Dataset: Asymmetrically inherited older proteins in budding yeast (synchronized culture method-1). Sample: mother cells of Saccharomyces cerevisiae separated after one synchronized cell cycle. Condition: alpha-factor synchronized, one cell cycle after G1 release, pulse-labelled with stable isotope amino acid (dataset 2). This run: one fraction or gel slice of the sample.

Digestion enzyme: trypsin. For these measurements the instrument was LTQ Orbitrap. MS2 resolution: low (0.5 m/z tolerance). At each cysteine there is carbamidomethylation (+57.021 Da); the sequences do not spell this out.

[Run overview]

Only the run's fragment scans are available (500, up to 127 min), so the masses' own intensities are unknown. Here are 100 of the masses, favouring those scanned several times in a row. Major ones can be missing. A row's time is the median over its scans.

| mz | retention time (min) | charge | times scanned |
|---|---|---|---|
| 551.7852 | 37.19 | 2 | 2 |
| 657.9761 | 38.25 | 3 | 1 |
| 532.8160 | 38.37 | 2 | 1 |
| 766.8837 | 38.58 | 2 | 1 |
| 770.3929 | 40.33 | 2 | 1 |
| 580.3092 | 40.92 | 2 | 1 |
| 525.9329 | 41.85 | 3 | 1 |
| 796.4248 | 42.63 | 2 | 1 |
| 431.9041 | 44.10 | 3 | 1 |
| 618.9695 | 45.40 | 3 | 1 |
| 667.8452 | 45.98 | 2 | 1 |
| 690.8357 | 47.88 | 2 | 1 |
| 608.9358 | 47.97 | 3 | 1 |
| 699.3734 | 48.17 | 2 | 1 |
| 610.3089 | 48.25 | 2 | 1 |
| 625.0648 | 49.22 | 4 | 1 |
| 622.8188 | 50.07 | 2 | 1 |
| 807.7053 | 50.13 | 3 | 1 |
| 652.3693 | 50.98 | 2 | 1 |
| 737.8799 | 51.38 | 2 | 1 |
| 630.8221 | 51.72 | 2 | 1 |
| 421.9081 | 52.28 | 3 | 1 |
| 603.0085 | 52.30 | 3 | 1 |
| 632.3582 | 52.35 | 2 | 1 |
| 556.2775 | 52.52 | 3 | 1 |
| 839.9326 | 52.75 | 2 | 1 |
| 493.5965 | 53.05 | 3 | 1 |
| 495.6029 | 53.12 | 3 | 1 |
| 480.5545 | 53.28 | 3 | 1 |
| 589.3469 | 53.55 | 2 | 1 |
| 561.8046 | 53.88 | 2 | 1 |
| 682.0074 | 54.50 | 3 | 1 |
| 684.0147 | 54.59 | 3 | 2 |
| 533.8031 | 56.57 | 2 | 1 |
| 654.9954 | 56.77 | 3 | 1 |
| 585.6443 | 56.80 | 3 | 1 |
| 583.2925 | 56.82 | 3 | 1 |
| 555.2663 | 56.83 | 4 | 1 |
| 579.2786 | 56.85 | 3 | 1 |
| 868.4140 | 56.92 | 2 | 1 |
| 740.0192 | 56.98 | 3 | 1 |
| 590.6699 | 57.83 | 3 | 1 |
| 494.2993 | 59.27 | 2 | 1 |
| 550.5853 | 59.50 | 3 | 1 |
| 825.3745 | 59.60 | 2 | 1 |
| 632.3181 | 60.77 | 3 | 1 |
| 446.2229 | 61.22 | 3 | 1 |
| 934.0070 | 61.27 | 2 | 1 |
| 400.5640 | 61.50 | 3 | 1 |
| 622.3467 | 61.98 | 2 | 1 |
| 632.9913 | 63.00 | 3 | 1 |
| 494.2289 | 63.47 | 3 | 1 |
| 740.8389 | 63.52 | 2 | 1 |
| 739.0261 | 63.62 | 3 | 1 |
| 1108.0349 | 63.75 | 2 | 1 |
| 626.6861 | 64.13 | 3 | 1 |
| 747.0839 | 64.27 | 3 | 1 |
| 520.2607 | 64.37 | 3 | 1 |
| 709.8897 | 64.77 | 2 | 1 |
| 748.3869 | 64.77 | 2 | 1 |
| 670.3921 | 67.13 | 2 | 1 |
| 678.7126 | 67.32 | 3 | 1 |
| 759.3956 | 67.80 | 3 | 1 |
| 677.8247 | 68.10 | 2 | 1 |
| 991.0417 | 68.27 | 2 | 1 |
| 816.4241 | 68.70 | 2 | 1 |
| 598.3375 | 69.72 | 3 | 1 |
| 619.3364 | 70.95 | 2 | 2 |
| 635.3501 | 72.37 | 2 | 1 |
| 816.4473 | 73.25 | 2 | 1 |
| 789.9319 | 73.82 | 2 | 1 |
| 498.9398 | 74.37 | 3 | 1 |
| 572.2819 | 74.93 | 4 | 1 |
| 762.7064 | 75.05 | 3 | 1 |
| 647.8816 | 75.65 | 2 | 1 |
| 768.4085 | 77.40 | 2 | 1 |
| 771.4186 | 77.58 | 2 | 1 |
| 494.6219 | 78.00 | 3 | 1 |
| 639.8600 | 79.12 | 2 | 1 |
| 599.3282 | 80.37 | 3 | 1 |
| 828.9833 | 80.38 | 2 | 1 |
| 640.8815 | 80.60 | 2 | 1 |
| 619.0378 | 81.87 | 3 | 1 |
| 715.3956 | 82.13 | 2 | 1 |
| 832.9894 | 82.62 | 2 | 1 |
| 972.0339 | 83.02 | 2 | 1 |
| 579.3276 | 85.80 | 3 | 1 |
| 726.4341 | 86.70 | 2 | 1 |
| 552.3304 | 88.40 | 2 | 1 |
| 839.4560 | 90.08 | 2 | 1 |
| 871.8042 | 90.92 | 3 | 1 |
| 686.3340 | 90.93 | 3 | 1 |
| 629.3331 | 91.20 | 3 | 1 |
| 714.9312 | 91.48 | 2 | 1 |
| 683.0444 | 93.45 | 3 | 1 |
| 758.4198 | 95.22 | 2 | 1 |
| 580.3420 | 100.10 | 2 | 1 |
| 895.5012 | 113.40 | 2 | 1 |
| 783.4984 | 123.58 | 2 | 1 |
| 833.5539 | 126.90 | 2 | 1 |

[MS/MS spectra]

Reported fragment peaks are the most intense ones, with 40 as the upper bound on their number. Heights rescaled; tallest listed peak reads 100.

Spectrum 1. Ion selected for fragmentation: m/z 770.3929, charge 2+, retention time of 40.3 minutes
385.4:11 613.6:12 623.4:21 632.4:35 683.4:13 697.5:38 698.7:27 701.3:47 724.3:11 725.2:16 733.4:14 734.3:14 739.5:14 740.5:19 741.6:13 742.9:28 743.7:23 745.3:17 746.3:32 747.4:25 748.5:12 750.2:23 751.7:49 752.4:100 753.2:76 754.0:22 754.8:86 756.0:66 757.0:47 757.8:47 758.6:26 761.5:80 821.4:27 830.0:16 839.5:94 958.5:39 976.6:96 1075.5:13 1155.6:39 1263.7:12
Match: YISTVHPEIDHTK
Assignment confidence: 99%
From: Threonine dehydratase, mitochondrial (ILV1, P00927)
Peak assignments: 976.6 [y8] | 839.5 [y7] | 761.5 [prec-H2O 2+] | 701.3 [b6] | 1155.6 [b10] | 697.5 [b12 2+] | 632.4 [y11 2+] | 821.4 [y7-H2O] | 623.4 [y11-H2O 2+] | 1075.5 [y9] | 683.4 [b6-H2O] | 613.6 [y5] | 1263.7 [y11] | 385.4 [y3]

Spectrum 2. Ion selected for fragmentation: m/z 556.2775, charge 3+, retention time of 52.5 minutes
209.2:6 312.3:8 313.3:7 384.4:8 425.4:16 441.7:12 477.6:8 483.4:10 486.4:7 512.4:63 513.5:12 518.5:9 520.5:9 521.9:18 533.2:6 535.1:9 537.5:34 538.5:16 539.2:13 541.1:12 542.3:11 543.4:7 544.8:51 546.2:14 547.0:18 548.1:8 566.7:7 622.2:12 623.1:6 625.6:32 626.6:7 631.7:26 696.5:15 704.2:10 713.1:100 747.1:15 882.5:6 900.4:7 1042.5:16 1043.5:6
Match: NKYESYDAALSLHR
Assignment confidence: 99%
From: Fatty acid synthase subunit alpha (FAS2, P19097)
Peak assignments: 713.1 [y12 2+] | 512.4 [y4] | 625.6 [y5] | 631.7 [y11 2+] | 521.9 [b9 2+] | 1042.5 [b9] | 425.4 [y3] | 747.1 [b13 2+] | 696.5 [y6] | 513.5 [y4 M+1] | 622.2 [b11 2+ or b5] | 441.7 [y8 2+ or b7-H2O 2+] | 535.1 [b4] | 518.5 [y13 3+ or b4-NH3] | 312.3 [y2] | 477.6 [b8-H2O 2+] | 384.4 [y7 2+] | 566.7 [y10 2+] | 486.4 [b8 2+] | 900.4 [b7] | 626.6 [y5 M+1] | 882.5 [y8] | 1043.5 [b9 M+1]

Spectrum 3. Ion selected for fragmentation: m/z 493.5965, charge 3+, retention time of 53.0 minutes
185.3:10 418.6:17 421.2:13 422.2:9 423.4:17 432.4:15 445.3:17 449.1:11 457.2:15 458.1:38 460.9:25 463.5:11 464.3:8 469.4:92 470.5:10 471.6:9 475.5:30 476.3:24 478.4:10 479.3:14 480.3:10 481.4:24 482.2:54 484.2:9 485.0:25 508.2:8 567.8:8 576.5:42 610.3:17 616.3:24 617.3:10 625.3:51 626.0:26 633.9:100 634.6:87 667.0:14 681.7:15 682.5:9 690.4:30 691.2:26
Match: VLDHFNHEINIK
Assignment confidence: 99%
From: Nicotinamide/nicotinic acid mononucleotide adenylyltransferase 1 (NMA1, Q06178) (or a close relative)
Peak assignments: 633.9 [y10 2+] | 469.4 [y4-H2O] | 576.5 [y9 2+] | 690.4 [y11 2+] | 460.9 [y11 3+] | 616.3 [y5] | 610.3 [b10 2+] | 432.4 [b7 2+] | 667.0 [b11 2+] | 470.5 [y4-H2O M+1] | 617.3 [y5 M+1]

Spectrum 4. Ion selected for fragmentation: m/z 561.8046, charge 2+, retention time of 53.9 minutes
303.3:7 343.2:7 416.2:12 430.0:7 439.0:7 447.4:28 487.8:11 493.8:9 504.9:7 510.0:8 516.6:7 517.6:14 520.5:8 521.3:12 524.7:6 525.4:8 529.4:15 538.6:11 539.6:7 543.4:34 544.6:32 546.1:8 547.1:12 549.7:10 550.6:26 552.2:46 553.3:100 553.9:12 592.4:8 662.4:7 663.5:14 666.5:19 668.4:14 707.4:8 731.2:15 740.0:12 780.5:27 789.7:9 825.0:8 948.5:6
Match: NDLNHLLQR
Assignment confidence: 99%
From: Probable 26S proteasome regulatory subunit p27 (NAS2, P40555)
Peak assignments: 553.3 [prec-H2O 2+] | 447.4 [y7 2+] | 780.5 [y6] | 666.5 [y5] | 529.4 [y4] | 416.2 [y3] | 707.4 [b6] | 343.2 [b3] | 303.3 [y2] | 504.9 [y8 2+] | 948.5 [b8]

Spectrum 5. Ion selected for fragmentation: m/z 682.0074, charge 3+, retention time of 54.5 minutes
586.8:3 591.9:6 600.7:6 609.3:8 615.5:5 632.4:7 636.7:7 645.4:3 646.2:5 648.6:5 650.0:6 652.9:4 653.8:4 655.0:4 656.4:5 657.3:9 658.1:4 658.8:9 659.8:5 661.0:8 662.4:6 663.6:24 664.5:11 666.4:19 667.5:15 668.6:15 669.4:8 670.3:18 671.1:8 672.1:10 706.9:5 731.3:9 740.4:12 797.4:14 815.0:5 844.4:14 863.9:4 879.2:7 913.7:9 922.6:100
Match: SISYNPSQHSVLVNEANGK
Assignment confidence: 99%
From: Coatomer subunit alpha (COP1, P53622)
Peak assignments: 922.6 [y17 2+] | 797.4 [y15 2+] | 844.4 [y8] | 740.4 [y14 2+] | 657.3 [b12 2+] | 731.3 [y7] | 632.4 [y6] | 662.4 [b6]

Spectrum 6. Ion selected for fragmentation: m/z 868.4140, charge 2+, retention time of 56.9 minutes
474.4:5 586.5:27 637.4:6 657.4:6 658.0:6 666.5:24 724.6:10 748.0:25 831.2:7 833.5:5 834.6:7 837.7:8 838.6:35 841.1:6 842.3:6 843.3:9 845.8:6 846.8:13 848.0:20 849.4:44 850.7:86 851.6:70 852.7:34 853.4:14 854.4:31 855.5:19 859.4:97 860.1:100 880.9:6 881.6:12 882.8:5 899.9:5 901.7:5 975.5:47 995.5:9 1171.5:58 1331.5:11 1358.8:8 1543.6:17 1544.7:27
Match: QLYCPVHNSYLADR
Assignment confidence: 99%
From: Methionine--tRNA ligase, cytoplasmic (MES1, P00958)
Peak assignments: 859.4 [prec-H2O 2+] | 1171.5 [y10] | 975.5 [y8] | 838.6 [y7] | 1544.7 [b13-NH3] | 586.5 [y10 2+] | 748.0 [y12 2+] | 666.5 [y11 2+] | 1543.6 [b13-H2O] | 881.6 [b7-NH3] | 1331.5 [y11] | 995.5 [b8-NH3] | 1358.8 [b11-NH3] | 657.4 [y11-H2O 2+] | 637.4 [y5] | 882.8 [b7-NH3 M+1] | 474.4 [y4]

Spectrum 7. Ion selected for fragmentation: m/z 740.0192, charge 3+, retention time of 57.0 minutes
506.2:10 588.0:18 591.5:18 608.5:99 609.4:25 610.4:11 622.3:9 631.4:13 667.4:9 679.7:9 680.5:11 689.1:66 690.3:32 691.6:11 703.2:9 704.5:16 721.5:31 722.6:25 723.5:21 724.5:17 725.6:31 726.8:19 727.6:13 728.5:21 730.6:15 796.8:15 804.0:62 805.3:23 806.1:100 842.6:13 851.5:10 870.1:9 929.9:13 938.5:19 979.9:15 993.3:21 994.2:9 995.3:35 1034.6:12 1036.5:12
Match: TQIHSHFCYSDLDPNHIK[+6.0201]
Assignment confidence: 99%
From: 5-methyltetrahydropteroyltriglutamate--homocysteine methyltransferase (MET6, P05694)
Peak assignments: 689.1 [b11 2+] | 995.3 [y16 2+] | 938.5 [y15 2+] | 588.0 [b9 2+] | 704.5 [b6] | 842.6 [y7 or b14-H2O 2+] | 631.4 [b10 2+] | 851.5 [b14 2+ or b7] | 870.1 [y14 2+]

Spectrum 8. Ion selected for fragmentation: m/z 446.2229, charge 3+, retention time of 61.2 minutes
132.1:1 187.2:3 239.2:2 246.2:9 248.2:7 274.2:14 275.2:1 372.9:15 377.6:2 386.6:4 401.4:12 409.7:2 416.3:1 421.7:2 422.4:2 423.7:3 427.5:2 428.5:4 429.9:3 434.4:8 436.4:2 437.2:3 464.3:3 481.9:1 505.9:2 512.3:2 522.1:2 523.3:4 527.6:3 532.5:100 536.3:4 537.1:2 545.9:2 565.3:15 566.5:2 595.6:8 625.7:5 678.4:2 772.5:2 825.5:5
Match: SWTHFITSETK
Assignment confidence: 99%
From: Casein kinase II subunit alpha' (CKA2, P19454)
Peak assignments: 532.5 [y9 2+] | 565.3 [y5] | 274.2 [b2] | 246.2 [a2] | 595.6 [b10 2+] | 248.2 [y2] | 825.5 [y7] | 523.3 [y9-H2O 2+] | 536.3 [b9-H2O 2+] | 464.3 [y4] | 437.2 [b7 2+] | 566.5 [y5 M+1] | 678.4 [y6] | 512.3 [b4]

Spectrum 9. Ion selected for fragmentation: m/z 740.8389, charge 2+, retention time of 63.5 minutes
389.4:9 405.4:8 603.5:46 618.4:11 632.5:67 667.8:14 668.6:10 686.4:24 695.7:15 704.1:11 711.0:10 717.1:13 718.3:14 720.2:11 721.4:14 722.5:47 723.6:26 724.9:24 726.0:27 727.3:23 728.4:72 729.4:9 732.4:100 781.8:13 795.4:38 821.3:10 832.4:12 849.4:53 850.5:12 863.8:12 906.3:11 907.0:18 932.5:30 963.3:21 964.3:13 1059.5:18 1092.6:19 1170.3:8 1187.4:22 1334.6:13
Match: CDICHYPIQFK
Assignment confidence: 99%
From: ERAD-associated E3 ubiquitin-protein ligase DOA10 (SSM4, P40318)
Peak assignments: 632.5 [y5] | 849.4 [b6] | 603.5 [y9 2+] | 795.4 [y6] | 932.5 [y7] | 686.4 [b5] | 1092.6 [y8] | 1059.5 [b8] | 1334.6 [b10] | 850.5 [b6 M+1] | 821.3 [a6]

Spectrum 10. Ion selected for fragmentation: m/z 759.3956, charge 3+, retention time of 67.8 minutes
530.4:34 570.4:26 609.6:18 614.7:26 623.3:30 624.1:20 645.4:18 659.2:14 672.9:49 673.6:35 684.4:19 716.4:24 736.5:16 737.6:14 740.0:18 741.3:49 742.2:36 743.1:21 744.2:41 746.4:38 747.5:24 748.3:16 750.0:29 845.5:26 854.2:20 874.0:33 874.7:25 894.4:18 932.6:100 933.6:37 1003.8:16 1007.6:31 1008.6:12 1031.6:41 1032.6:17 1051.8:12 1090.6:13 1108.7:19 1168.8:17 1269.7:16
Match: NRPSDNPLITHVSSIDQLNR
Assignment confidence: 99%
From: Threonylcarbamoyl-AMP synthase (SUA5, P32579)
Peak assignments: 932.6 [y8] | 672.9 [b12 2+] | 1031.6 [y9] | 933.6 [y8 M+1] | 530.4 [y4] | 874.0 [b16 2+] | 1007.6 [b9] | 623.3 [b11 2+] | 614.7 [b11-H2O 2+] | 570.4 [b5] | 845.5 [y7] | 716.4 [b13 2+] | 854.2 [y15 2+] | 684.4 [b6] | 1108.7 [b10] | 645.4 [y5] | 894.4 [b8] | 1168.8 [y10] | 1032.6 [y9 M+1] | 1003.8 [y18 2+] | 1269.7 [y11] | 1008.6 [b9 M+1] | 1051.8 [b19 2+]

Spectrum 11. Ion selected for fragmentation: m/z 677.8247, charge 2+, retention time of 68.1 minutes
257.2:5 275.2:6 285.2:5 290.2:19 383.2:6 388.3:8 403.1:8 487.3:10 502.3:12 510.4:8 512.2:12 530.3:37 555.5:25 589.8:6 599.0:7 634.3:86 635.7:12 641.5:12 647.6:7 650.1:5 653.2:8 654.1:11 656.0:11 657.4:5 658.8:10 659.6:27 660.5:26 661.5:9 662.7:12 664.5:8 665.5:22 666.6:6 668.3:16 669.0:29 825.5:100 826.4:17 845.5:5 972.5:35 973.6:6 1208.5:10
Match: TGSHFPAFSFEK
Assignment confidence: 99%
From: Mannan polymerase II complex ANP1 subunit (ANP1, P32629)
Peak assignments: 825.5 [y7] | 530.3 [b5] | 972.5 [y8] | 669.0 [prec-H2O 2+] | 555.5 [y9 2+] | 826.4 [y7 M+1] | 502.3 [a5] | 512.2 [b5-H2O] | 1208.5 [b11] | 510.4 [y4] | 599.0 [y10 2+] | 383.2 [b4] | 973.6 [y8 M+1] | 589.8 [y10-H2O 2+] | 845.5 [b8] | 657.4 [y5]

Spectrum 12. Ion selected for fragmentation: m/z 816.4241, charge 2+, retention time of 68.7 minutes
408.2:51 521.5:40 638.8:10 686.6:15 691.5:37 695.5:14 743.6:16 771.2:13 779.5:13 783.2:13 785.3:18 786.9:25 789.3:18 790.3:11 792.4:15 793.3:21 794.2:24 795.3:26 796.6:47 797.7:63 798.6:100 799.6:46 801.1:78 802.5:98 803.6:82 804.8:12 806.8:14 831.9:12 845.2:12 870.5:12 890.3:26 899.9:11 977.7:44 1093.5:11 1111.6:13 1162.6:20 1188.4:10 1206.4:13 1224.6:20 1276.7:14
Match: ELLNGQSAQGLITCK
Assignment confidence: 99%
From: Glycerol-3-phosphate dehydrogenase [NAD(+)] 1 (GPD1, Q00055)
Peak assignments: 408.2 [y3] | 977.7 [y9] | 521.5 [y4] | 691.5 [y6] | 890.3 [y8] | 1162.6 [y11] | 1224.6 [b12] | 1276.7 [y12] | 695.5 [y13 2+] | 1111.6 [b11] | 1093.5 [b11-H2O]

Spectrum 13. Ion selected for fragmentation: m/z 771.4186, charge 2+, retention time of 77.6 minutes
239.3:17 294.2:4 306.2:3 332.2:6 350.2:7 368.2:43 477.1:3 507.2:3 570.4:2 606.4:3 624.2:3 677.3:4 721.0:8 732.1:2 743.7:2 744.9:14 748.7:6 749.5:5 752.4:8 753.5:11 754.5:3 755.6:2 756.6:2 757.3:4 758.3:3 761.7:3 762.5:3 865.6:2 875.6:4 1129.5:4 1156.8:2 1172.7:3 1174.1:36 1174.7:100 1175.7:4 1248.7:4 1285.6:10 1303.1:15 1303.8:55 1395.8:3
Match: THEPTTVVTYLFK[+6.0201]
Assignment confidence: 99%
From: Arginine--tRNA ligase, cytoplasmic (YDR341C, Q05506)
Peak assignments: 1174.7 [y10] | 1303.8 [y11] | 368.2 [b3] | 239.3 [b2] | 1285.6 [y11-H2O] | 721.0 [y12 2+] | 350.2 [b3-H2O] | 1175.7 [y10 M+1] | 677.3 [y5] | 875.6 [y7] | 1129.5 [b10] | 762.5 [prec-H2O 2+] | 1156.8 [y10-H2O] | 865.6 [b8]

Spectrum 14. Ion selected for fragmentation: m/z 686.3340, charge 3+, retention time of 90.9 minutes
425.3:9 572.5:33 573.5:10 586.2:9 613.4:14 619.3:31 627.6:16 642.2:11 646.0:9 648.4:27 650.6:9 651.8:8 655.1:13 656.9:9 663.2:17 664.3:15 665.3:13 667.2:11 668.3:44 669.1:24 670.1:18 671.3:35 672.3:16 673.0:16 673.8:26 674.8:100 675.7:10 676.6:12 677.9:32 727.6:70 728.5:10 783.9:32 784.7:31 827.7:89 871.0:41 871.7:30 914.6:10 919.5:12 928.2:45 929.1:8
Match: DSNSSIVTHAMNDIFLHR
Assignment confidence: 99%
From: NADH kinase POS5, mitochondrial (POS5, Q06892)
Peak assignments: 827.7 [y14 2+] | 727.6 [y12 2+] | 928.2 [y16 2+] | 871.0 [y15 2+] | 572.5 [y4 or b11 2+] | 783.9 [y13 2+] | 677.9 [y11 2+] | 619.3 [y16 3+] | 627.6 [y10 2+] | 914.6 [y7] | 425.3 [y3] | 586.2 [b6-H2O]

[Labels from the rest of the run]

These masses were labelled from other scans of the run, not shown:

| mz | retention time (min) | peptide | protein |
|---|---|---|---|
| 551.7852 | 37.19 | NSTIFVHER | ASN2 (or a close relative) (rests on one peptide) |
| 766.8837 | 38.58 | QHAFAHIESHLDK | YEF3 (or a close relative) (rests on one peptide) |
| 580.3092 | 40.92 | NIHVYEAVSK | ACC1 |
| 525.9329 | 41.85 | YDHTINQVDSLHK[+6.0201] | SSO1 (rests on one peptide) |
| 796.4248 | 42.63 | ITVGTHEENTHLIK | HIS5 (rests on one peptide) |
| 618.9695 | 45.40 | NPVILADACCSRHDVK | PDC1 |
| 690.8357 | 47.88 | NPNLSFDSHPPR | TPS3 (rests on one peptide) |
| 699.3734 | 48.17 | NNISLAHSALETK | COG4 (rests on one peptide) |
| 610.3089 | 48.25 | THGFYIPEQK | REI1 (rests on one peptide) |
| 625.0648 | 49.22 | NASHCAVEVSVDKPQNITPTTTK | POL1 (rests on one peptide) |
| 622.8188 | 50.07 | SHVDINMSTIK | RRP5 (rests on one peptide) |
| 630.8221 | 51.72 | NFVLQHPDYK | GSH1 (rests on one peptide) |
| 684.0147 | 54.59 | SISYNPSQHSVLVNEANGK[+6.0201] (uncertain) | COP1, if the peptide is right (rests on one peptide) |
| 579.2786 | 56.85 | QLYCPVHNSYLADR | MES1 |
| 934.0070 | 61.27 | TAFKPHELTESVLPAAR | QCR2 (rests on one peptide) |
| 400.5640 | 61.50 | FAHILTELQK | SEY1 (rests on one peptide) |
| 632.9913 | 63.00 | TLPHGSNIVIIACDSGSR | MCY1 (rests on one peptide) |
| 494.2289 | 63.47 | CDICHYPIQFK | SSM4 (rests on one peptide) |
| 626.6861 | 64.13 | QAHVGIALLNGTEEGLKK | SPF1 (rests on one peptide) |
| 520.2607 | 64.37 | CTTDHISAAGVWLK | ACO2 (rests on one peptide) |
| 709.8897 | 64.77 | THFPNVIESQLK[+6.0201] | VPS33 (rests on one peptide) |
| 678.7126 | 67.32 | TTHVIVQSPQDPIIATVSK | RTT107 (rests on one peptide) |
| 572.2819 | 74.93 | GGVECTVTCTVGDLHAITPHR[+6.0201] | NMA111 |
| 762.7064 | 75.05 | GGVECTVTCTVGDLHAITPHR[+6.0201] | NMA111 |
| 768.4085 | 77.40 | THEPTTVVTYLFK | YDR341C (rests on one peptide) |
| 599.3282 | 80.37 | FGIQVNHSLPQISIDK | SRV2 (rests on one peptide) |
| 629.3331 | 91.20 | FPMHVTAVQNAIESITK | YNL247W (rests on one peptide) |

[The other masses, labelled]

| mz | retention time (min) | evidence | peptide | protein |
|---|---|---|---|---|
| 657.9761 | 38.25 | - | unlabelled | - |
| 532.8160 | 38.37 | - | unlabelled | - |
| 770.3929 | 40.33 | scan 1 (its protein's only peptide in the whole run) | YISTVHPEIDHTK | ILV1 (rests on one peptide) |
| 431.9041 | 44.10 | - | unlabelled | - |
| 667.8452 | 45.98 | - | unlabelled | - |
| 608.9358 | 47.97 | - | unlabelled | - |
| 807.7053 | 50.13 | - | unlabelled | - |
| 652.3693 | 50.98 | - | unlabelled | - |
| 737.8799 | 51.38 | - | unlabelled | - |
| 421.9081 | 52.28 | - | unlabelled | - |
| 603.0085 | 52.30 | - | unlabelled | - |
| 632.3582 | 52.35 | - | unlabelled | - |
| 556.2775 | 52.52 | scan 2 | NKYESYDAALSLHR | FAS2 |
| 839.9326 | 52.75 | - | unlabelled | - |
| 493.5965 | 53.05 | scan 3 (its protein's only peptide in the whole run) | VLDHFNHEINIK | NMA1 (or a close relative) (rests on one peptide) |
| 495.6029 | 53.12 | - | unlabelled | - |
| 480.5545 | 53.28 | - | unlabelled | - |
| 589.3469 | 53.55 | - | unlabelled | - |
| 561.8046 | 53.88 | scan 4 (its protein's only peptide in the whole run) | NDLNHLLQR | NAS2 (rests on one peptide) |
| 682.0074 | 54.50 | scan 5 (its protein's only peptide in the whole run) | SISYNPSQHSVLVNEANGK | COP1 (rests on one peptide) |
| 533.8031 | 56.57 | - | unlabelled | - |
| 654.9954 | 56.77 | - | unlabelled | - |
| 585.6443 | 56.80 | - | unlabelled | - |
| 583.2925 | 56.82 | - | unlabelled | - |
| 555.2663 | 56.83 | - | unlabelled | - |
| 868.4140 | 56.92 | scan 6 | QLYCPVHNSYLADR | MES1 |
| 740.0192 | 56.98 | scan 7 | TQIHSHFCYSDLDPNHIK[+6.0201] | MET6 |
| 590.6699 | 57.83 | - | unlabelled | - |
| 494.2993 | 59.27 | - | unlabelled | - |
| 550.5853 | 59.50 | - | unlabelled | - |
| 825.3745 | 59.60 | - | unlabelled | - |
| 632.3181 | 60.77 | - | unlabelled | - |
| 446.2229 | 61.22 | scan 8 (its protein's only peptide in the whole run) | SWTHFITSETK | CKA2 (rests on one peptide) |
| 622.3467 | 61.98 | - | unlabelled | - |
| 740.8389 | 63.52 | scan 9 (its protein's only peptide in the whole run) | CDICHYPIQFK | SSM4 (rests on one peptide) |
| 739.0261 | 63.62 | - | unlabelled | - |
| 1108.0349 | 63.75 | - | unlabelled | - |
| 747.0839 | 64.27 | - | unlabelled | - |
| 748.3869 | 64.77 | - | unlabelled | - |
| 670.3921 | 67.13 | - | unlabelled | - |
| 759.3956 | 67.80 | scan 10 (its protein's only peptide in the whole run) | NRPSDNPLITHVSSIDQLNR | SUA5 (rests on one peptide) |
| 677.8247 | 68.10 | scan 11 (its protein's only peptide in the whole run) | TGSHFPAFSFEK | ANP1 (rests on one peptide) |
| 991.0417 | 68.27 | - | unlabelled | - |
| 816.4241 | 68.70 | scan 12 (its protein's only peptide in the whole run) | ELLNGQSAQGLITCK | GPD1 (rests on one peptide) |
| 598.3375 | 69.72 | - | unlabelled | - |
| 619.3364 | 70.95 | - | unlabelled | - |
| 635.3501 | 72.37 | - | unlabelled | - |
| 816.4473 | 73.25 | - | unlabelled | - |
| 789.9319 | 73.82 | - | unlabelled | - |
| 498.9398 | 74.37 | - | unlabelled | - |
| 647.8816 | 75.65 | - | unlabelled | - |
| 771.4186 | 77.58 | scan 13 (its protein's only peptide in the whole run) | THEPTTVVTYLFK[+6.0201] | YDR341C (rests on one peptide) |
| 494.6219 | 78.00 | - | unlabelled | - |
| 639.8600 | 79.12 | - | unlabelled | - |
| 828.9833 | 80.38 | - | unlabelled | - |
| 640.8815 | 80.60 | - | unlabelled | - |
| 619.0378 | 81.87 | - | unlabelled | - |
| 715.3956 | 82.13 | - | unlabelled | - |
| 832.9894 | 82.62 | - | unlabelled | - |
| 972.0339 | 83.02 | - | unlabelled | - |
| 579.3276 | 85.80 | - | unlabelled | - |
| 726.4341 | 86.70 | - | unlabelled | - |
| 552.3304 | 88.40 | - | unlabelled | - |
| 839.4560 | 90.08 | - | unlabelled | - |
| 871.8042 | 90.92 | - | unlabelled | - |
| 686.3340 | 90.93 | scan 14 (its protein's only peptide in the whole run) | DSNSSIVTHAMNDIFLHR | POS5 (rests on one peptide) |
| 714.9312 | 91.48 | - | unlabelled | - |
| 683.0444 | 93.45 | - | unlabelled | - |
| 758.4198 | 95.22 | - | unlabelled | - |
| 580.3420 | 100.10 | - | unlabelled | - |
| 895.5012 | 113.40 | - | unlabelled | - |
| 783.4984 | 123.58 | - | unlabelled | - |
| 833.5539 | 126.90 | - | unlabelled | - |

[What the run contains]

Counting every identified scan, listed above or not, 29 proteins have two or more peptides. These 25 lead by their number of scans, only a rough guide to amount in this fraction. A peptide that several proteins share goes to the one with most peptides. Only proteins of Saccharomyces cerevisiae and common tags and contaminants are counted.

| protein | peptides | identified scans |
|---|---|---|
| Enolase 2 (ENO2, P00925) | 5 | 8 |
| Fatty acid synthase subunit alpha (FAS2, P19097) | 4 | 6 |
| Pyruvate kinase 1 (CDC19, P00549) | 5 | 5 |
| 5-methyltetrahydropteroyltriglutamate--homocysteine methyltransferase (MET6, P05694) | 2 | 5 |
| ATP-dependent 6-phosphofructokinase subunit beta (PFK2, P16862) | 4 | 4 |
| Ribosome-associated molecular chaperone SSB2 (SSB2, P40150) | 3 | 4 |
| Pro-apoptotic serine protease NMA111 (NMA111, P53920) | 2 | 4 |
| Dolichyl-phosphate-mannose--protein mannosyltransferase 2 (PMT2, P31382) | 2 | 4 |
| Acetolactate synthase small subunit, mitochondrial (ILV6, P25605) | 2 | 4 |
| Acetyl-CoA carboxylase (ACC1, Q00955) | 3 | 3 |
| Elongation factor 2 (EFT1, P32324) | 3 | 3 |
| Phosphoglycerate kinase (PGK1, P00560) | 3 | 3 |
| Large ribosomal subunit protein eL8A (RPL8A, P17076) | 2 | 3 |
| Glyceraldehyde-3-phosphate dehydrogenase 3 (TDH3, P00359) | 2 | 3 |
| Methionine--tRNA ligase, cytoplasmic (MES1, P00958) | 2 | 3 |
| Magnesium-activated aldehyde dehydrogenase, cytosolic (ALD6, P54115) | 2 | 3 |
| Heat shock protein SSA2 (SSA2, P10592) (or a close relative) | 2 | 3 |
| Small ribosomal subunit protein uS3 (RPS3, P05750) | 2 | 2 |
| Farnesyl pyrophosphate synthase (ERG20, P08524) | 2 | 2 |
| ATP-dependent molecular chaperone HSC82 (HSC82, P15108) | 2 | 2 |
| ATP-dependent 6-phosphofructokinase subunit alpha (PFK1, P16861) | 2 | 2 |
| Fructose-bisphosphate aldolase (FBA1, P14540) | 2 | 2 |
| GMP synthase [glutamine-hydrolyzing] (GUA1, P38625) | 2 | 2 |
| Ketol-acid reductoisomerase, mitochondrial (ILV5, P06168) | 2 | 2 |
| Mannosyl-oligosaccharide glucosidase (CWH41, P53008) | 2 | 2 |